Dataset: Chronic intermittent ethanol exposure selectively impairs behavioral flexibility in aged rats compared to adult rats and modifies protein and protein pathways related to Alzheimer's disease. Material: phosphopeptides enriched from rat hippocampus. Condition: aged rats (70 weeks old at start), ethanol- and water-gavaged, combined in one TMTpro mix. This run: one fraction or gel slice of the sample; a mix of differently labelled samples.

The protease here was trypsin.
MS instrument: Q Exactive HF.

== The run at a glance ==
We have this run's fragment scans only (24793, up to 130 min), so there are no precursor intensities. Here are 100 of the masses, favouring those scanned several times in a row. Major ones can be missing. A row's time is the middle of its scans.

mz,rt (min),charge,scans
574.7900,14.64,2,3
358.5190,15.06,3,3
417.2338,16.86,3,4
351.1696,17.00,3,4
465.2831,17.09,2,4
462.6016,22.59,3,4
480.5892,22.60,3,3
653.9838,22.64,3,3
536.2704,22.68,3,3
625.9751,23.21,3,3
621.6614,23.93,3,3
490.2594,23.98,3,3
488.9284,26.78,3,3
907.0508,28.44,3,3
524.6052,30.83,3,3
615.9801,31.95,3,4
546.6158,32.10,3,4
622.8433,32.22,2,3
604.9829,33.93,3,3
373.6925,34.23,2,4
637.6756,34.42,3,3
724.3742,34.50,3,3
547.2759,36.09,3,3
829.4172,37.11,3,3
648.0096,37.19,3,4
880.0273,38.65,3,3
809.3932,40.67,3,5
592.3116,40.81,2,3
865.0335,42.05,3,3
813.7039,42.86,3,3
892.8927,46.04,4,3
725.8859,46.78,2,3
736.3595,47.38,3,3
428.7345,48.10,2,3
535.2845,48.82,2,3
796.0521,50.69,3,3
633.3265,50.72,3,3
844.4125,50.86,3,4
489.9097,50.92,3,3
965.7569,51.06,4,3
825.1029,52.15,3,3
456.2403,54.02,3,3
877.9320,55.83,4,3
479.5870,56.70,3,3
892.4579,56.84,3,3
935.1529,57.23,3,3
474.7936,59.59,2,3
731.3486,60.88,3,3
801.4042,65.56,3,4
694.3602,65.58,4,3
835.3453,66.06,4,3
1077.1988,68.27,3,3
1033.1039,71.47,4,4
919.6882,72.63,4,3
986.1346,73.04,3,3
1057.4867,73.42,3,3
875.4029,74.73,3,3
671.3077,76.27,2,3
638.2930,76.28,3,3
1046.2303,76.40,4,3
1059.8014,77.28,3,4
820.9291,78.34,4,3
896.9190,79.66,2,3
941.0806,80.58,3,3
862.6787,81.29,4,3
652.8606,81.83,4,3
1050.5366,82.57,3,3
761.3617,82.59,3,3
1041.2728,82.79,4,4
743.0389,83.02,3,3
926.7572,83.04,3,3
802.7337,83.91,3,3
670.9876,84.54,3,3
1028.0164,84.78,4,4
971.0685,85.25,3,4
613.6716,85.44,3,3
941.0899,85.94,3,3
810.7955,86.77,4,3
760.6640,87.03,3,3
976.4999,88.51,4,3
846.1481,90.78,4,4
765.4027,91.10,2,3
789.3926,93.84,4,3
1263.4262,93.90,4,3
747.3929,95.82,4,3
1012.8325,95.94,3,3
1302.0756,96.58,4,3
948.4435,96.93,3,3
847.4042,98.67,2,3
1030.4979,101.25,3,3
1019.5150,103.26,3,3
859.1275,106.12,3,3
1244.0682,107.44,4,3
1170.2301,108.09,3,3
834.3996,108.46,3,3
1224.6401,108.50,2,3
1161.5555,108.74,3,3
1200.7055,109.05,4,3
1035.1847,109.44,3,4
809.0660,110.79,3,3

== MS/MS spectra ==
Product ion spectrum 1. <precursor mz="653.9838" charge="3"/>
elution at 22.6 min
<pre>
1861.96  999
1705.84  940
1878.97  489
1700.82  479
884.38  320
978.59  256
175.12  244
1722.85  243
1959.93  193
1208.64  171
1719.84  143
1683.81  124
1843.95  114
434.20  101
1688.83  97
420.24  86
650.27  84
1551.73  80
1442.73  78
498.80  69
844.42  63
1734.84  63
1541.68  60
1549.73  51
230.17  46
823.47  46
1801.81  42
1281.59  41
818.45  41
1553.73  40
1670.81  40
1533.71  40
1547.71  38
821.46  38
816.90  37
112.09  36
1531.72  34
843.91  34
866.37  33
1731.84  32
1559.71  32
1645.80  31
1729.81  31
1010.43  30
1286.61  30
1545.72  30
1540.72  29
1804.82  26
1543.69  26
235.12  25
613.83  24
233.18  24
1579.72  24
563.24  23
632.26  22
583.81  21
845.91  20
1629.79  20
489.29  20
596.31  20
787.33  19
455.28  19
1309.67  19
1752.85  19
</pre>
Annotated peaks: 175.12 -> y1 +R, 434.20 -> y4 +GSD, 563.24 -> y5 +E, 650.27 -> y6 +S, 787.33 -> y7 +H, 884.38 -> y8 +P, 420.24 -> b1 +(tmtpro)-D, 455.28 -> b3++ +K(tmtpro)G, 1670.81 -> b10, 632.26 -> y6-H2O, 866.37 -> y8-H2O, 1010.43 -> y10-H3PO4, 1442.73 -> y11-H3PO4, 978.59 -> b4-H3PO4, 844.42 -> b11-H3PO4++, 1959.93 -> prec, 112.09 -> immonium R-NH3
Call: (tmtpro)-DK(tmtpro)GS(ph)PHSEGSDR
ID confidence: 0.99
Source protein: Glutamate receptor ionotropic, NMDA 2A (Grin2a, Q00959)

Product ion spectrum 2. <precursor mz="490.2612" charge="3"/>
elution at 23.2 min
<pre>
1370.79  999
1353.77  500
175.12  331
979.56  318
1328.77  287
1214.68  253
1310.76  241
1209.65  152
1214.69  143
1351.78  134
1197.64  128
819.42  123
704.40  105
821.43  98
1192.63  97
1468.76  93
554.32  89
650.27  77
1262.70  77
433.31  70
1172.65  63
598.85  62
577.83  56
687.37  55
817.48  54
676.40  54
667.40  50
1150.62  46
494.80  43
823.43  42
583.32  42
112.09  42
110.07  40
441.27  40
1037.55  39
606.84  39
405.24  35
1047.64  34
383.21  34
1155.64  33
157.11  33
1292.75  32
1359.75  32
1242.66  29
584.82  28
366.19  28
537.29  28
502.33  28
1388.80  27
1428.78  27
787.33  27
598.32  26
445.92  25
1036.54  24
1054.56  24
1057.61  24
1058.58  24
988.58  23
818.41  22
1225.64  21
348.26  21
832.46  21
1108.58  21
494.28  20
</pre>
Annotated peaks: 175.12 -> y1 +R, 704.40 -> b4, 817.48 -> b5 +L, 157.11 -> y1-H2O, 554.32 -> y5-H3PO4, 667.40 -> y6-H3PO4, 687.37 -> b4-NH3, 598.85 -> b9-H3PO4++, 676.40 -> a4, 1468.76 -> prec, 112.09 -> immonium R-NH3
Call: (tmtpro)-RGGELPGS(ph)RR
ID confidence: 0.90
Source protein: PHD finger protein 24 (Phf24, A0A8I6GMB9)

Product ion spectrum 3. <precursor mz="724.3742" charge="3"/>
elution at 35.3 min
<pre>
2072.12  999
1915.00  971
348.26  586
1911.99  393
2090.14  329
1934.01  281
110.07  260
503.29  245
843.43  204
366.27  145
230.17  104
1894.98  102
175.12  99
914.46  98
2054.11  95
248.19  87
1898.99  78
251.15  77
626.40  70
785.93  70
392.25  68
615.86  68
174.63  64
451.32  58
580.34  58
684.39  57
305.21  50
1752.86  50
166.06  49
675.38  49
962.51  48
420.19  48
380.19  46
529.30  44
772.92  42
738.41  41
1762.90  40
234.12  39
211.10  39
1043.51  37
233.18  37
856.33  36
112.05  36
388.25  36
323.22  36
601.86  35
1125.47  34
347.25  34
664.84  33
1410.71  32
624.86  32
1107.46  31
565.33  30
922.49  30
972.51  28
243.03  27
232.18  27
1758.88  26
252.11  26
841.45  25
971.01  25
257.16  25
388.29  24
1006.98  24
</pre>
Annotated peaks: 175.12 -> y1 +R, 503.29 -> y4 +TQV, 843.43 -> y8, 914.46 -> y9 +A, 1043.51 -> y10 +E, 738.41 -> y11++ +K(tmtpro), 392.25 -> b1 +(tmtpro)-S, 529.30 -> b2 +H, 664.84 -> b6++, 257.16 -> y2-NH3, 772.92 -> y12-H3PO4++, 841.45 -> y13-H3PO4++, 580.34 -> b5-H3PO4++, 615.86 -> b6-H3PO4++, 785.93 -> b10-H3PO4++, 1752.86 -> b11-NH3, 110.07 -> immonium H, 305.21 -> tag ion
Call: (tmtpro)-SHS(ph)K(tmtpro)EAPGADTQVR
ID confidence: 0.99
Source protein: Voltage-dependent N-type calcium channel subunit alpha-1B (Cacna1b, Q02294)

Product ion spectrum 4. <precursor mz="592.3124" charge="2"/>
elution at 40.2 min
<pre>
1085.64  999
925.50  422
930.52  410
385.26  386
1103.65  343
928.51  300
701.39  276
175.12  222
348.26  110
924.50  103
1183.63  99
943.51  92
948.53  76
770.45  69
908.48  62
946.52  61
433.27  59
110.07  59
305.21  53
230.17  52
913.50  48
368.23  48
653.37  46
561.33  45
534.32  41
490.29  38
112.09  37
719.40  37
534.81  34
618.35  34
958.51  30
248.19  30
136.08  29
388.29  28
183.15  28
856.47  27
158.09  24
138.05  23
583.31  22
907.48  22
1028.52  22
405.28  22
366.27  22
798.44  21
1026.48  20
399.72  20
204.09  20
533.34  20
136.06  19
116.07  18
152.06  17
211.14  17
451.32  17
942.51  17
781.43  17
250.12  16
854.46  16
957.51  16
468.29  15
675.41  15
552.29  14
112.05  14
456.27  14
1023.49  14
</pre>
Annotated peaks: 175.12 -> y1 +R, 385.26 -> y3 +PL, 433.27 -> b1 +(tmtpro)-Q, 490.29 -> b2 +G, 561.33 -> b3 +A, 618.35 -> b4 +G, 158.09 -> y1-NH3, 368.23 -> y3-NH3, 468.29 -> y4-H3PO4, 653.37 -> y7-H3PO4, 701.39 -> b5-H3PO4, 798.44 -> b6-H3PO4, 405.28 -> a1, 533.34 -> a3, 112.09 -> immonium R-NH3, 305.21 -> tag ion
Call: (tmtpro)-QGAGT(ph)PLR
ID confidence: 0.99
Source protein: Tumor protein p63-regulated gene 1-like protein (Tprg1l, A8WCF8)

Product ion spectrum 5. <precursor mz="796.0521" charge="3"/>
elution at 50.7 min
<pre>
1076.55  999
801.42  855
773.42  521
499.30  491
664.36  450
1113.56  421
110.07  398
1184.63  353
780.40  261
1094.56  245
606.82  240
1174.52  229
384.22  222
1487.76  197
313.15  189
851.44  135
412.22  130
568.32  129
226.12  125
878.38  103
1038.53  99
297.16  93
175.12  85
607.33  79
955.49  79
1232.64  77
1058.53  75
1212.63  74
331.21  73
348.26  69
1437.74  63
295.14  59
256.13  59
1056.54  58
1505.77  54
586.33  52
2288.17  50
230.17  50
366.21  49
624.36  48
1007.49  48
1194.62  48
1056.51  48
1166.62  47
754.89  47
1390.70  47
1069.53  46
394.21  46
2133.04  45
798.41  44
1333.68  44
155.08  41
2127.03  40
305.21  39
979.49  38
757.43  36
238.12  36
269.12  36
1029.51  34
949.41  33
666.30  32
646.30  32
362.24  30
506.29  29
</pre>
Annotated peaks: 175.12 -> y1 +R, 331.21 -> y3 +GV, 499.30 -> y5 +PA, 666.30 -> y6 +S(ph), 878.38 -> y8 +PD, 949.41 -> y9 +A, 1174.52 -> y11 +PQ, 362.24 -> b1 +(tmtpro)-G, 506.29 -> b3 +SG, 607.33 -> b4 +T, 664.36 -> b5 +G, 801.42 -> b6 +H, 955.49 -> b8 +PG, 1056.54 -> b9 +T, 1113.56 -> b10 +G, 1212.63 -> b11 +V, 606.82 -> b11++, 1437.74 -> b13 +PQ, 754.89 -> b14++ +A, 568.32 -> y6-H3PO4, 780.40 -> y8-H3PO4, 851.44 -> y9-H3PO4, 979.49 -> y10-H3PO4, 1076.55 -> y11-H3PO4, 1232.64 -> y13-H3PO4, 1333.68 -> y14-H3PO4, 1390.70 -> y15-H3PO4, 1487.76 -> y16-H3PO4, 1038.53 -> b9-H2O, 1194.62 -> b11-H2O, 773.42 -> a6, 1184.63 -> a11, 155.08 -> PG internal, 226.12 -> PQ internal, 238.12 -> PGT-H2O internal, 256.13 -> PGT internal, 297.16 -> PQA internal, 313.15 -> PGTG internal, 394.21 -> PQAP internal, 412.22 -> PGTGV internal, 110.07 -> immonium H, 305.21 -> tag ion
Call: (tmtpro)-GSGTGHPGTGVPQAPDS(ph)PAGVR
ID confidence: 0.99
Source protein: Beta-1-syntrophin (Sntb1, A6HRH8)

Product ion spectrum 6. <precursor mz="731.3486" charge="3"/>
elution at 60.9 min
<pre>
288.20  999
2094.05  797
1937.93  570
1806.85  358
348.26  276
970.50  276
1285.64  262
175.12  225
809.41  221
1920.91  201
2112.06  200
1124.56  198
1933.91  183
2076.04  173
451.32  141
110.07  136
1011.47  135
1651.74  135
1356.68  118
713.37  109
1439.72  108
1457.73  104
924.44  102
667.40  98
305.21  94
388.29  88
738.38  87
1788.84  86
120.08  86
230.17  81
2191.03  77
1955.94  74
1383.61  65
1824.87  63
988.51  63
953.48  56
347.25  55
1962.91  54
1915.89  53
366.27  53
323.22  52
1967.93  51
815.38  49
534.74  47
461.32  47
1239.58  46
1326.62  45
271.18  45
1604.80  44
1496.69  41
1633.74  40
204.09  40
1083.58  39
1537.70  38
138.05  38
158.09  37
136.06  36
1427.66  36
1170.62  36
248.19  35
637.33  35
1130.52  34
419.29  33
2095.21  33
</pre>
Annotated peaks: 175.12 -> y1 +R, 288.20 -> y2 +I, 637.33 -> y5 +FSD, 738.38 -> y6 +T, 809.41 -> y7 +A, 924.44 -> y8 +D, 1011.47 -> y9 +S, 1124.56 -> y10 +L, 1239.58 -> y11 +D, 1326.62 -> y12 +S, 1427.66 -> y13 +T, 461.32 -> b1 +(tmtpro)-R, 534.74 -> b6++, 1383.61 -> b9 +LSD, 158.09 -> y1-NH3, 271.18 -> y2-NH3, 1496.69 -> y14-H3PO4, 1633.74 -> y15-H3PO4, 667.40 -> b3-H3PO4, 970.50 -> b6-H3PO4, 1083.58 -> b7-H3PO4, 1170.62 -> b8-H3PO4, 1285.64 -> b9-H3PO4, 1356.68 -> b10-H3PO4, 1457.73 -> b11-H3PO4, 1537.70 -> b11-H2O, 1604.80 -> b12-H3PO4, 1806.85 -> b14-H3PO4, 110.07 -> immonium H, 120.08 -> immonium F, 305.21 -> tag ion
Call: (tmtpro)-RHS(ph)TSDLSDATFSDIR
ID confidence: 0.95
Source protein: Rho GTPase activating protein 23 (Arhgap23, F1M2D4)

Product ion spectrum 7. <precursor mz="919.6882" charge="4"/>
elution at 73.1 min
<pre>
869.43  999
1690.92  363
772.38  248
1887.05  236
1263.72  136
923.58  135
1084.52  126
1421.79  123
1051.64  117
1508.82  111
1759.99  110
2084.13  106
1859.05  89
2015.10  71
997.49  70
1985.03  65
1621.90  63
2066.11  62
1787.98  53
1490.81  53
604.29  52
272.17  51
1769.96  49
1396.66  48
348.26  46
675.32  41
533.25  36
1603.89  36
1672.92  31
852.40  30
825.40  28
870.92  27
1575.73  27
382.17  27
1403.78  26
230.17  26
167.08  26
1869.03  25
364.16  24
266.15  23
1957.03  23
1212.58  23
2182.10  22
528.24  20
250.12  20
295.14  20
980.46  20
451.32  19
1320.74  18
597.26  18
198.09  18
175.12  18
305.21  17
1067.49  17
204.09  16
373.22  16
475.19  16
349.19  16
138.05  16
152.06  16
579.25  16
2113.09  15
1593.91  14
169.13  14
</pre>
Annotated peaks: 175.12 -> y1 +R, 272.17 -> y2 +P, 373.22 -> y3 +T, 533.25 -> y4 +C(cam), 604.29 -> y5 +A, 675.32 -> y6 +A, 772.38 -> y7 +P, 869.43 -> y8 +P, 997.49 -> y9 +Q, 1084.52 -> y10 +S, 1212.58 -> y11 +Q, 1396.66 -> y13 +PS, 923.58 -> b3 +(tmtpro)-AK(tmtpro)D, 1051.64 -> b4 +Q, 1263.72 -> b6 +PD, 1320.74 -> b7 +G, 1421.79 -> b8 +T, 1508.82 -> b9 +S, 1621.90 -> b10 +L, 1985.03 -> b13 +S(ph)PV, 2113.09 -> b14 +Q, 852.40 -> y8-NH3, 980.46 -> y9-NH3, 1067.49 -> y10-NH3, 1403.78 -> b8-H2O, 1490.81 -> b9-H2O, 1603.89 -> b10-H2O, 1690.92 -> b11-H3PO4, 1787.98 -> b12-H3PO4, 1887.05 -> b13-H3PO4, 2015.10 -> b14-H3PO4, 2182.10 -> b15-H3PO4, 348.26 -> a1, 1593.91 -> a10, 1957.03 -> a13, 266.15 -> PPA internal, 528.24 -> PSQSQ internal, 305.21 -> tag ion
Call: (tmtpro)-AK(tmtpro)DQPDGTSLS(ph)PVQS(ph)PSQSQPPAAC(cam)TPR
ID confidence: 0.99
Source protein: Myosin phosphatase Rho interacting protein (Mprip, A0A0G2JUR5)

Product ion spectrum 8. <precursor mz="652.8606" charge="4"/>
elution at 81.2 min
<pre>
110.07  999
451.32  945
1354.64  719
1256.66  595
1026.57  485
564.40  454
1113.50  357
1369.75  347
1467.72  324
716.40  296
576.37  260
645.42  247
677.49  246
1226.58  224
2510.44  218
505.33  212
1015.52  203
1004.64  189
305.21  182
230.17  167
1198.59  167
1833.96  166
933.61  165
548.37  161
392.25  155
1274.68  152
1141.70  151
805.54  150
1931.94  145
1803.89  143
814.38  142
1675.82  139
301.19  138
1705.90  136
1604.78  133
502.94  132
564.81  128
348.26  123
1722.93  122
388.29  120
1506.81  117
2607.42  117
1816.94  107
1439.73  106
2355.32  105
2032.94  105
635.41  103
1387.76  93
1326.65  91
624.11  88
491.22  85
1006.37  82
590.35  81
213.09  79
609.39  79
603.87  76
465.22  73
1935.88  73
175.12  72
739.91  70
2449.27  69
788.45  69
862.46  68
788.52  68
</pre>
Annotated peaks: 451.32 -> y1 +K(tmtpro), 564.40 -> y2 +L, 677.49 -> y3 +L, 805.54 -> y4 +Q, 933.61 -> y5 +Q, 1004.64 -> y6 +A, 1141.70 -> y7 +H, 814.38 -> b4, 1113.50 -> b8, 1226.58 -> b9 +I, 1354.64 -> b10 +Q, 1467.72 -> b11 +L, 1604.78 -> b12 +H, 1675.82 -> b13 +A, 1803.89 -> b14 +Q, 1931.94 -> b15 +Q, 788.52 -> y4-NH3, 301.19 -> b3-H3PO4++, 716.40 -> b4-H3PO4, 491.22 -> b7-H2O++, 1015.52 -> b8-H3PO4, 564.81 -> b9-H3PO4++, 1256.66 -> b10-H3PO4, 1369.75 -> b11-H3PO4, 1506.81 -> b12-H3PO4, 1705.90 -> b14-H3PO4, 1833.96 -> b15-H3PO4, 1198.59 -> a9, 1326.65 -> a10, 1439.73 -> a11, 465.22 -> HAQQ internal, 110.07 -> immonium H, 305.21 -> tag ion
Call: (tmtpro)-RAS(ph)DGGANIQLHAQQLLK(tmtpro)
ID confidence: 0.99
Source protein: Serine/threonine-protein kinase SIK3 (Sik3, M0RD40)

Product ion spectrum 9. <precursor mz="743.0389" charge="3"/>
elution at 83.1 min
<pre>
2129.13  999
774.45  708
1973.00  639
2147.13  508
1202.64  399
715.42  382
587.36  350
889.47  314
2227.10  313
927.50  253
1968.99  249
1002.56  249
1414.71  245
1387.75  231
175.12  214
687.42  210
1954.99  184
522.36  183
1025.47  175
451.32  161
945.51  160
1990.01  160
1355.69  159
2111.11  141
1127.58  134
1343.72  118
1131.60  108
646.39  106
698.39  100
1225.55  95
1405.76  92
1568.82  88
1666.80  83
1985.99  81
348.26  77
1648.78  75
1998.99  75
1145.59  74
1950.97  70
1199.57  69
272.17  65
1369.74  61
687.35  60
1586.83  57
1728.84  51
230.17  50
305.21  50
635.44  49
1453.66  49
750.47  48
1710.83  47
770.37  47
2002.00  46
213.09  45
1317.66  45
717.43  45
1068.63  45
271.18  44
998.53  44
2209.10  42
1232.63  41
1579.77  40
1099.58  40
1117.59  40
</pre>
Annotated peaks: 175.12 -> y1 +R, 646.39 -> y6, 717.43 -> y7 +A, 774.45 -> y8 +G, 889.47 -> y9 +D, 1002.56 -> y10 +L, 1131.60 -> y11 +E, 1202.64 -> y12 +A, 1317.66 -> y13 +D, 1414.71 -> y14 +P, 1025.47 -> b6, 1225.55 -> b8 +AE, 1453.66 -> b10 +LD, 271.18 -> y2-NH3, 587.36 -> b3-H3PO4, 715.42 -> b4-H3PO4, 927.50 -> b6-H3PO4, 998.53 -> b7-H3PO4, 1127.58 -> b8-H3PO4, 1355.69 -> b10-H3PO4, 1728.84 -> b15-H3PO4, 2227.10 -> prec, 213.09 -> PD internal, 305.21 -> tag ion
Call: (tmtpro)-RGS(ph)QPDAELDGAGTSLLR
ID confidence: 0.99
Source protein: Proline-rich transmembrane protein 3 (Prrt3, D3ZWQ0)

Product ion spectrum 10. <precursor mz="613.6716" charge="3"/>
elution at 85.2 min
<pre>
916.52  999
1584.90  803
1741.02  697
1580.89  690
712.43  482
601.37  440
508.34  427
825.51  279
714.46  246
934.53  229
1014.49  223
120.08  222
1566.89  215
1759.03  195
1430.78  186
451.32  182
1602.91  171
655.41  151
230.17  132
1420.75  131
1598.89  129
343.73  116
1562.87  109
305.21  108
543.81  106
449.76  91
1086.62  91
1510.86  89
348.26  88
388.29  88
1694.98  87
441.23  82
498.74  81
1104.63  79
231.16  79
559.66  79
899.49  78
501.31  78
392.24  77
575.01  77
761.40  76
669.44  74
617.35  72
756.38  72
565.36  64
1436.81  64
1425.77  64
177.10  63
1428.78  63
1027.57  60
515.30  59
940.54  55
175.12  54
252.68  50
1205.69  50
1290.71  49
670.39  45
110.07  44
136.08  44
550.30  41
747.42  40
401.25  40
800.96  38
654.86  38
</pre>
Annotated peaks: 451.32 -> y1 +K(tmtpro), 508.34 -> y2 +G, 655.41 -> y3 +F, 712.43 -> y4 +G, 825.51 -> y5 +I, 940.54 -> y6 +D, 1027.57 -> y7 +S, 231.16 -> b1++ +(tmtpro)-R, 1014.49 -> b6, 601.37 -> b3-H3PO4, 714.46 -> b4-H3PO4, 401.25 -> b5-H3PO4++, 441.23 -> b5-H2O++, 916.52 -> b6-H3PO4, 498.74 -> b6-H2O++, 515.30 -> b7-H3PO4++, 1086.62 -> b8-H3PO4, 543.81 -> b8-H3PO4++, 617.35 -> b9-H3PO4++, 1290.71 -> b10-H3PO4, 120.08 -> immonium F, 305.21 -> tag ion
Call: (tmtpro)-RAS(ph)LSDIGFGK(tmtpro)
ID confidence: 0.95
Source protein: Cyclin-dependent kinase 18 (Cdk18, O35832)

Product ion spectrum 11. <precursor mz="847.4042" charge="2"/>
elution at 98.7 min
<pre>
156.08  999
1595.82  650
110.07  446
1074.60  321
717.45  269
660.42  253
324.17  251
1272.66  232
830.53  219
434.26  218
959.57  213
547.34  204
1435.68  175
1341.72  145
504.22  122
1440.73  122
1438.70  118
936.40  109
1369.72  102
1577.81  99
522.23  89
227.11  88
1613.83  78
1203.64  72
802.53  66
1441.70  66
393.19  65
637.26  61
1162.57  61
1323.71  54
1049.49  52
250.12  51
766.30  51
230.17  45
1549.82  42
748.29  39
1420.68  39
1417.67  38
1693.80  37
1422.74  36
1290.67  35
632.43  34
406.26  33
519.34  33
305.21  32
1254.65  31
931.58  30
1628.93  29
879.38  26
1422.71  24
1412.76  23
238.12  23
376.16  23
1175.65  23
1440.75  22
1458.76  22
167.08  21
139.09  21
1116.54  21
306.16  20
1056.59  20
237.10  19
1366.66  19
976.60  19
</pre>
Annotated peaks: 156.08 -> y1 +H, 227.11 -> y2 +A, 324.17 -> y3 +P, 434.26 -> b1 +(tmtpro)-E, 547.34 -> b2 +L, 660.42 -> b3 +L, 717.45 -> b4 +G, 830.53 -> b5 +L, 959.57 -> b6 +E, 1074.60 -> b7 +D, 1203.64 -> b8 +E, 306.16 -> y3-H2O, 393.19 -> y4-H3PO4, 522.23 -> y5-H3PO4, 637.26 -> y6-H3PO4, 766.30 -> y7-H3PO4, 879.38 -> y8-H3PO4, 936.40 -> y9-H3PO4, 1049.49 -> y10-H3PO4, 1162.57 -> y11-H3PO4, 1056.59 -> b7-H2O, 1272.66 -> b9-H3PO4, 1369.72 -> b10-H3PO4, 1440.75 -> b11-H3PO4, 406.26 -> a1, 519.34 -> a2, 632.43 -> a3, 802.53 -> a5, 931.58 -> a6, 1175.65 -> a8, 1693.80 -> prec, 110.07 -> immonium H, 305.21 -> tag ion
Call: (tmtpro)-ELLGLEDES(ph)PAH
ID confidence: 0.99
Source protein: PiggyBac transposable element derived 5 (Pgbd5, D3ZSZ4)

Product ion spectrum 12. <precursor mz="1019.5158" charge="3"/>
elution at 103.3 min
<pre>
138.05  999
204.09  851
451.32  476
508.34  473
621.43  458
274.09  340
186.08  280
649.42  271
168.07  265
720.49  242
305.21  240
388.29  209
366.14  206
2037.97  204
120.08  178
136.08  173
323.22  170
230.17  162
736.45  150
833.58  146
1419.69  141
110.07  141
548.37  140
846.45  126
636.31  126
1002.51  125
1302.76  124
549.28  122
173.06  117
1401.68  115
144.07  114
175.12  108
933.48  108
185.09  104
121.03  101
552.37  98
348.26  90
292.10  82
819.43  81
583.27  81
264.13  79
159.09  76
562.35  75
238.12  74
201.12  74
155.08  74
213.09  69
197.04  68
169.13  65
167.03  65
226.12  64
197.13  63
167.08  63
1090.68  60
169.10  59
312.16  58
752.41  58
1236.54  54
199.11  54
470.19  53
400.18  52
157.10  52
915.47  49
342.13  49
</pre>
Annotated peaks: 451.32 -> y1 +K(tmtpro), 508.34 -> y2 +G, 621.43 -> y3 +L, 720.49 -> y4 +V, 833.58 -> y5 +L, 1090.68 -> y7 +EQ, 1302.76 -> y9 +PD, 819.43 -> y12++ +PGT(ph), 549.28 -> b2 +(tmtpro)-ED, 636.31 -> b3 +S, 846.45 -> b5 +PL, 933.48 -> b6 +S, 1419.69 -> b11, 915.47 -> b6-H2O, 1002.51 -> b7-H2O, 1401.68 -> b11-H2O, 342.13 -> PDE internal, 400.18 -> PSSQ internal, 470.19 -> PDEQ internal, 583.27 -> PDEQL internal, 305.21 -> tag ion
Call: (tmtpro)-EDSPLSSPSSQPGT(ph)PDEQLVLGK(tmtpro)
ID confidence: 0.85
Next best: (tmtpro)-EDSPLSS(ph)PSSQPGTPDEQLVLGK(tmtpro) 0.10
Source protein: Ermin (Ermn, Q5RJL0)

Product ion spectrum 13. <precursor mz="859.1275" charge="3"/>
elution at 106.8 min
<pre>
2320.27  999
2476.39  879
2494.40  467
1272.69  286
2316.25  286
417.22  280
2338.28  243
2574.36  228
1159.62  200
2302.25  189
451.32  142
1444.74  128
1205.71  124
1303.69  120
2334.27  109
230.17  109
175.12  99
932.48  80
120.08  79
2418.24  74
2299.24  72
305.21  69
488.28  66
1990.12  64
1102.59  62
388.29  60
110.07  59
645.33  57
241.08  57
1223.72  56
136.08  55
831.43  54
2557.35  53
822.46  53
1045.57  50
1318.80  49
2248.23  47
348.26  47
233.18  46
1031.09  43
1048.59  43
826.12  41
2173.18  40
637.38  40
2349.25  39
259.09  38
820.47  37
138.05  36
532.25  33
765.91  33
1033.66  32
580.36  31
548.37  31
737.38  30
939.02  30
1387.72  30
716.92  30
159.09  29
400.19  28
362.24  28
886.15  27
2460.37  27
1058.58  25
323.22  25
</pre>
Annotated peaks: 175.12 -> y1 +R, 417.22 -> y3 +NQ, 532.25 -> y4 +D, 645.33 -> y5 +L, 831.43 -> y7 +SV, 932.48 -> y8 +T, 1045.57 -> y9 +L, 1102.59 -> y10 +G, 1272.69 -> y12 +IG, 1387.72 -> y13 +D, 1444.74 -> y14 +G, 939.02 -> y15++ +K(tmtpro), 1990.12 -> y16 +L, 362.24 -> b1 +(tmtpro)-G, 1303.69 -> b7, 765.91 -> b10++ +IGG, 400.19 -> y3-NH3, 1058.58 -> y18-H3PO4++, 488.28 -> b3-H3PO4, 1033.66 -> b5-H3PO4, 1205.71 -> b7-H3PO4, 1318.80 -> b8-H3PO4, 716.92 -> b10-H3PO4++, 1031.09 -> b16-H3PO4++, 305.21 -> tag ion
Call: (tmtpro)-GGS(ph)LK(tmtpro)GDIGGLTSVLDNQR
ID confidence: 0.99
Source protein: Voltage-dependent R-type calcium channel subunit alpha-1E (Cacna1e, Q07652)

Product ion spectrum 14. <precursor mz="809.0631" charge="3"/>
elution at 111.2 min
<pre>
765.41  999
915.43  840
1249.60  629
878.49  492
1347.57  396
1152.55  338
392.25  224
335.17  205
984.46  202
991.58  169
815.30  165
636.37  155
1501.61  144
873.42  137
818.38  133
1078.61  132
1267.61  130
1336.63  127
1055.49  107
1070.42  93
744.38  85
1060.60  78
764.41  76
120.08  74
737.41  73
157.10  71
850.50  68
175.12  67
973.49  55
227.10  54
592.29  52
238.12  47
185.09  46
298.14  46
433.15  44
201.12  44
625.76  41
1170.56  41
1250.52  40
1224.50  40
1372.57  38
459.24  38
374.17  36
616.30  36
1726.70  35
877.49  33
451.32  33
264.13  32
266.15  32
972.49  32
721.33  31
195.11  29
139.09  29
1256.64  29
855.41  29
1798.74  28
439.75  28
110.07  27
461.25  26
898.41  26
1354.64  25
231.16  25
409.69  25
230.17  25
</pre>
Annotated peaks: 175.12 -> y1 +R, 461.25 -> y4 +TGQ, 592.29 -> y5 +M, 721.33 -> y6 +E, 818.38 -> y7 +P, 409.69 -> y7++, 915.43 -> y8 +P, 1250.52 -> y11 +PAS(ph), 625.76 -> y11++, 1347.57 -> y12 +P, 392.25 -> b1 +(tmtpro)-S, 636.37 -> b3 +PF, 765.41 -> b4 +E, 878.49 -> b5 +I, 991.58 -> b6 +I, 1078.61 -> b7 +S, 898.41 -> y8-NH3, 984.46 -> y9-H3PO4, 1055.49 -> y10-H3PO4, 1152.55 -> y11-H3PO4, 1249.60 -> y12-H3PO4, 1336.63 -> y13-H3PO4, 1060.60 -> b7-H2O, 737.41 -> a4, 850.50 -> a5, 157.10 -> SP-CO internal, 185.09 -> SP internal, 195.11 -> PP internal, 201.12 -> IS internal, 227.10 -> PE internal, 266.15 -> PPA internal, 374.17 -> PFE internal, 433.15 -> PPAS(ph) internal, 120.08 -> immonium F
Call: (tmtpro)-SPFEIISPPAS(ph)PPEMTGQR
ID confidence: 0.99
Source protein: Microtubule-associated protein 1A (Map1a, P34926)

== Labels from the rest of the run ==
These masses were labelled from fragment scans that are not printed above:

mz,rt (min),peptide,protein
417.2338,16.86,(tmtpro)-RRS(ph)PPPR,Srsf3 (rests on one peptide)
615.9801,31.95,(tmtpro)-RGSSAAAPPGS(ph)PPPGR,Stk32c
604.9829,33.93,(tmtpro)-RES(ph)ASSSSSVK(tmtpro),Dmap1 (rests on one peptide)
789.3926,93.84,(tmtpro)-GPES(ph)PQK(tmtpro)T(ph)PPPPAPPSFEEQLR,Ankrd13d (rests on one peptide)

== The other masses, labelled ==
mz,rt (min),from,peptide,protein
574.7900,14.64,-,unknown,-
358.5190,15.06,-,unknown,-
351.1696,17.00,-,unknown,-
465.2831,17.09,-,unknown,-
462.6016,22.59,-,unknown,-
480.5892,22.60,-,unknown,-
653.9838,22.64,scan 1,(tmtpro)-DK(tmtpro)GS(ph)PHSEGSDR,Grin2a
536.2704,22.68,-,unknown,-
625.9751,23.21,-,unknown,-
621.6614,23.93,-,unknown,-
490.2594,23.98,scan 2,(tmtpro)-RGGELPGS(ph)RR,Phf24
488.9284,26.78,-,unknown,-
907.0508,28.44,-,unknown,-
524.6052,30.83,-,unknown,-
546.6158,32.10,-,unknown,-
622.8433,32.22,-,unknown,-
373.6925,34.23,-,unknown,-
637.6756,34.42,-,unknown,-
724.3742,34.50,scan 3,(tmtpro)-SHS(ph)K(tmtpro)EAPGADTQVR,Cacna1b
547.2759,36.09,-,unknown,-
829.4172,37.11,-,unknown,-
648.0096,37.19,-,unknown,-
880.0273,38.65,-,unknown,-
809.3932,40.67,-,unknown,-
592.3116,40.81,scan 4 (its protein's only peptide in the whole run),(tmtpro)-QGAGT(ph)PLR,Tprg1l (rests on one peptide)
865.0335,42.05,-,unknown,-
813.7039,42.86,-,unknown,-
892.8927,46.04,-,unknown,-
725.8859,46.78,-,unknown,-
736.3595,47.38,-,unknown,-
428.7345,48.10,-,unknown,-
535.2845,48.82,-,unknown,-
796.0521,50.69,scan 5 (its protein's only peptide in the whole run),(tmtpro)-GSGTGHPGTGVPQAPDS(ph)PAGVR,Sntb1 (rests on one peptide)
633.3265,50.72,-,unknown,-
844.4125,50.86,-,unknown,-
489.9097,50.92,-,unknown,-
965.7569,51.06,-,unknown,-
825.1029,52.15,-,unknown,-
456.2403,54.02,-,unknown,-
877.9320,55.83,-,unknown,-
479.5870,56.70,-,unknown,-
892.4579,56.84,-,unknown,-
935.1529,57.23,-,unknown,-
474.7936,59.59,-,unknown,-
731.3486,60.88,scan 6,(tmtpro)-RHS(ph)TSDLSDATFSDIR,Arhgap23
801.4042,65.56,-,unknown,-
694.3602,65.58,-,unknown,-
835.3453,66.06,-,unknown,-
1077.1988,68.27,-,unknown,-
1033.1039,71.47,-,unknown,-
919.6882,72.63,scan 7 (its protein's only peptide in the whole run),(tmtpro)-AK(tmtpro)DQPDGTSLS(ph)PVQS(ph)PSQSQPPAAC(cam)TPR,Mprip (rests on one peptide)
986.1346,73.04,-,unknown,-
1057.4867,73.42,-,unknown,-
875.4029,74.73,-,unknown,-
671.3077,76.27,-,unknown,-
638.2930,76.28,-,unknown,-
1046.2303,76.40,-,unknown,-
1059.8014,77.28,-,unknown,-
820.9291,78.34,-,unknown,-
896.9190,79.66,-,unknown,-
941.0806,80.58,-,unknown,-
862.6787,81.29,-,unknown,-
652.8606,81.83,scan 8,(tmtpro)-RAS(ph)DGGANIQLHAQQLLK(tmtpro),Sik3
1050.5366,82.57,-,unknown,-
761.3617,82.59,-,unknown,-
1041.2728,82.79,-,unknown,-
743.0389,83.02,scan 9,(tmtpro)-RGS(ph)QPDAELDGAGTSLLR,Prrt3
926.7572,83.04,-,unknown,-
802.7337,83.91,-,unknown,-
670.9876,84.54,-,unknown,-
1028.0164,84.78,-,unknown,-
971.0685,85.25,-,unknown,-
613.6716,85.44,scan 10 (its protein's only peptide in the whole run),(tmtpro)-RAS(ph)LSDIGFGK(tmtpro),Cdk18 (rests on one peptide)
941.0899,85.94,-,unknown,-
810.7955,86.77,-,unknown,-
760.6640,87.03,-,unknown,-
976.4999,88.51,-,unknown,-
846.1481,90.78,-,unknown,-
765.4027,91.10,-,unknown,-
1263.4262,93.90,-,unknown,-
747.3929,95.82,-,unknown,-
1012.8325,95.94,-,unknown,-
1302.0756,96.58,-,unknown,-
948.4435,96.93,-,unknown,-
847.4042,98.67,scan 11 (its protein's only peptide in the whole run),(tmtpro)-ELLGLEDES(ph)PAH,Pgbd5 (rests on one peptide)
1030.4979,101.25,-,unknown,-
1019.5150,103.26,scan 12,(tmtpro)-EDSPLSSPSSQPGT(ph)PDEQLVLGK(tmtpro) (site uncertain),Ermn
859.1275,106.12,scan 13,(tmtpro)-GGS(ph)LK(tmtpro)GDIGGLTSVLDNQR,Cacna1e
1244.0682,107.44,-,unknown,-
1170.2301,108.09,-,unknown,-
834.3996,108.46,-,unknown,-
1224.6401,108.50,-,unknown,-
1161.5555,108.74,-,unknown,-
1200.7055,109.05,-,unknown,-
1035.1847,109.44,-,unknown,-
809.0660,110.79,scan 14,(tmtpro)-SPFEIISPPAS(ph)PPEMTGQR,Map1a

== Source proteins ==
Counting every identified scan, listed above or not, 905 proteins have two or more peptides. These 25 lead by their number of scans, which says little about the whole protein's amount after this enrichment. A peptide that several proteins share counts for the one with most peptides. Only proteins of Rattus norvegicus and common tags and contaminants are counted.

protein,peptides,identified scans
"Microtubule-associated protein 2 (Map2, P15146)",38,99
"Microtubule-associated protein 1A (Map1a, P34926)",42,92
"Microtubule-associated protein 1B (Map1b, P15205)",49,86
"Ankyrin 2 (Ank2, A0A0G2KAS9)",19,48
"Serine/arginine repetitive matrix 2 (Srrm2, A0A8I6A2Y2)",29,47
"Tubulin alpha-1A chain (Tuba1a, P68370) (or a close relative)",13,47
"Myelin basic protein (Mbp, P02688)",15,45
"Microtubule-associated protein tau (Mapt, P19332)",11,44
"Neuromodulin (Gap43, P07936)",12,38
"Protein piccolo (Pclo, Q9JKS6)",21,35
"Protein bassoon (Bsn, O88778)",19,33
"Sodium/potassium-transporting ATPase subunit alpha-3 (Atp1a3, P06687)",22,30
"Spectrin alpha chain, non-erythrocytic 1 (Sptan1, P16086)",28,29
"Spectrin beta chain (Sptbn1, A6JQC5)",24,29
"Alpha-adducin (Add1, Q63028)",12,29
"Serine and arginine repetitive matrix 1 (Srrm1, F7FND9)",16,26
"Glyceraldehyde-3-phosphate dehydrogenase (Gapdh, P04797)",10,26
"Neurofilament heavy polypeptide (Nefh, P16884)",20,25
"SRC kinase signaling inhibitor 1 (Srcin1, Q9QXY2)",18,23
"SH3-containing GRB2-like protein 3-interacting protein 1 (Sgip1, P0DJJ3)",17,23
"Synapsin-1 (Syn1, P09951)",13,22
"Synapsin-2 (Syn2, Q63537)",12,22
"Dihydropyrimidinase-related protein 2 (Dpysl2, A0A8I6ANE0)",11,22
"Calcium/calmodulin-dependent protein kinase type II subunit alpha (Camk2a, P11275)",13,21
"Tubulin beta-5 chain (Tubb5, P69897) (or a close relative)",14,20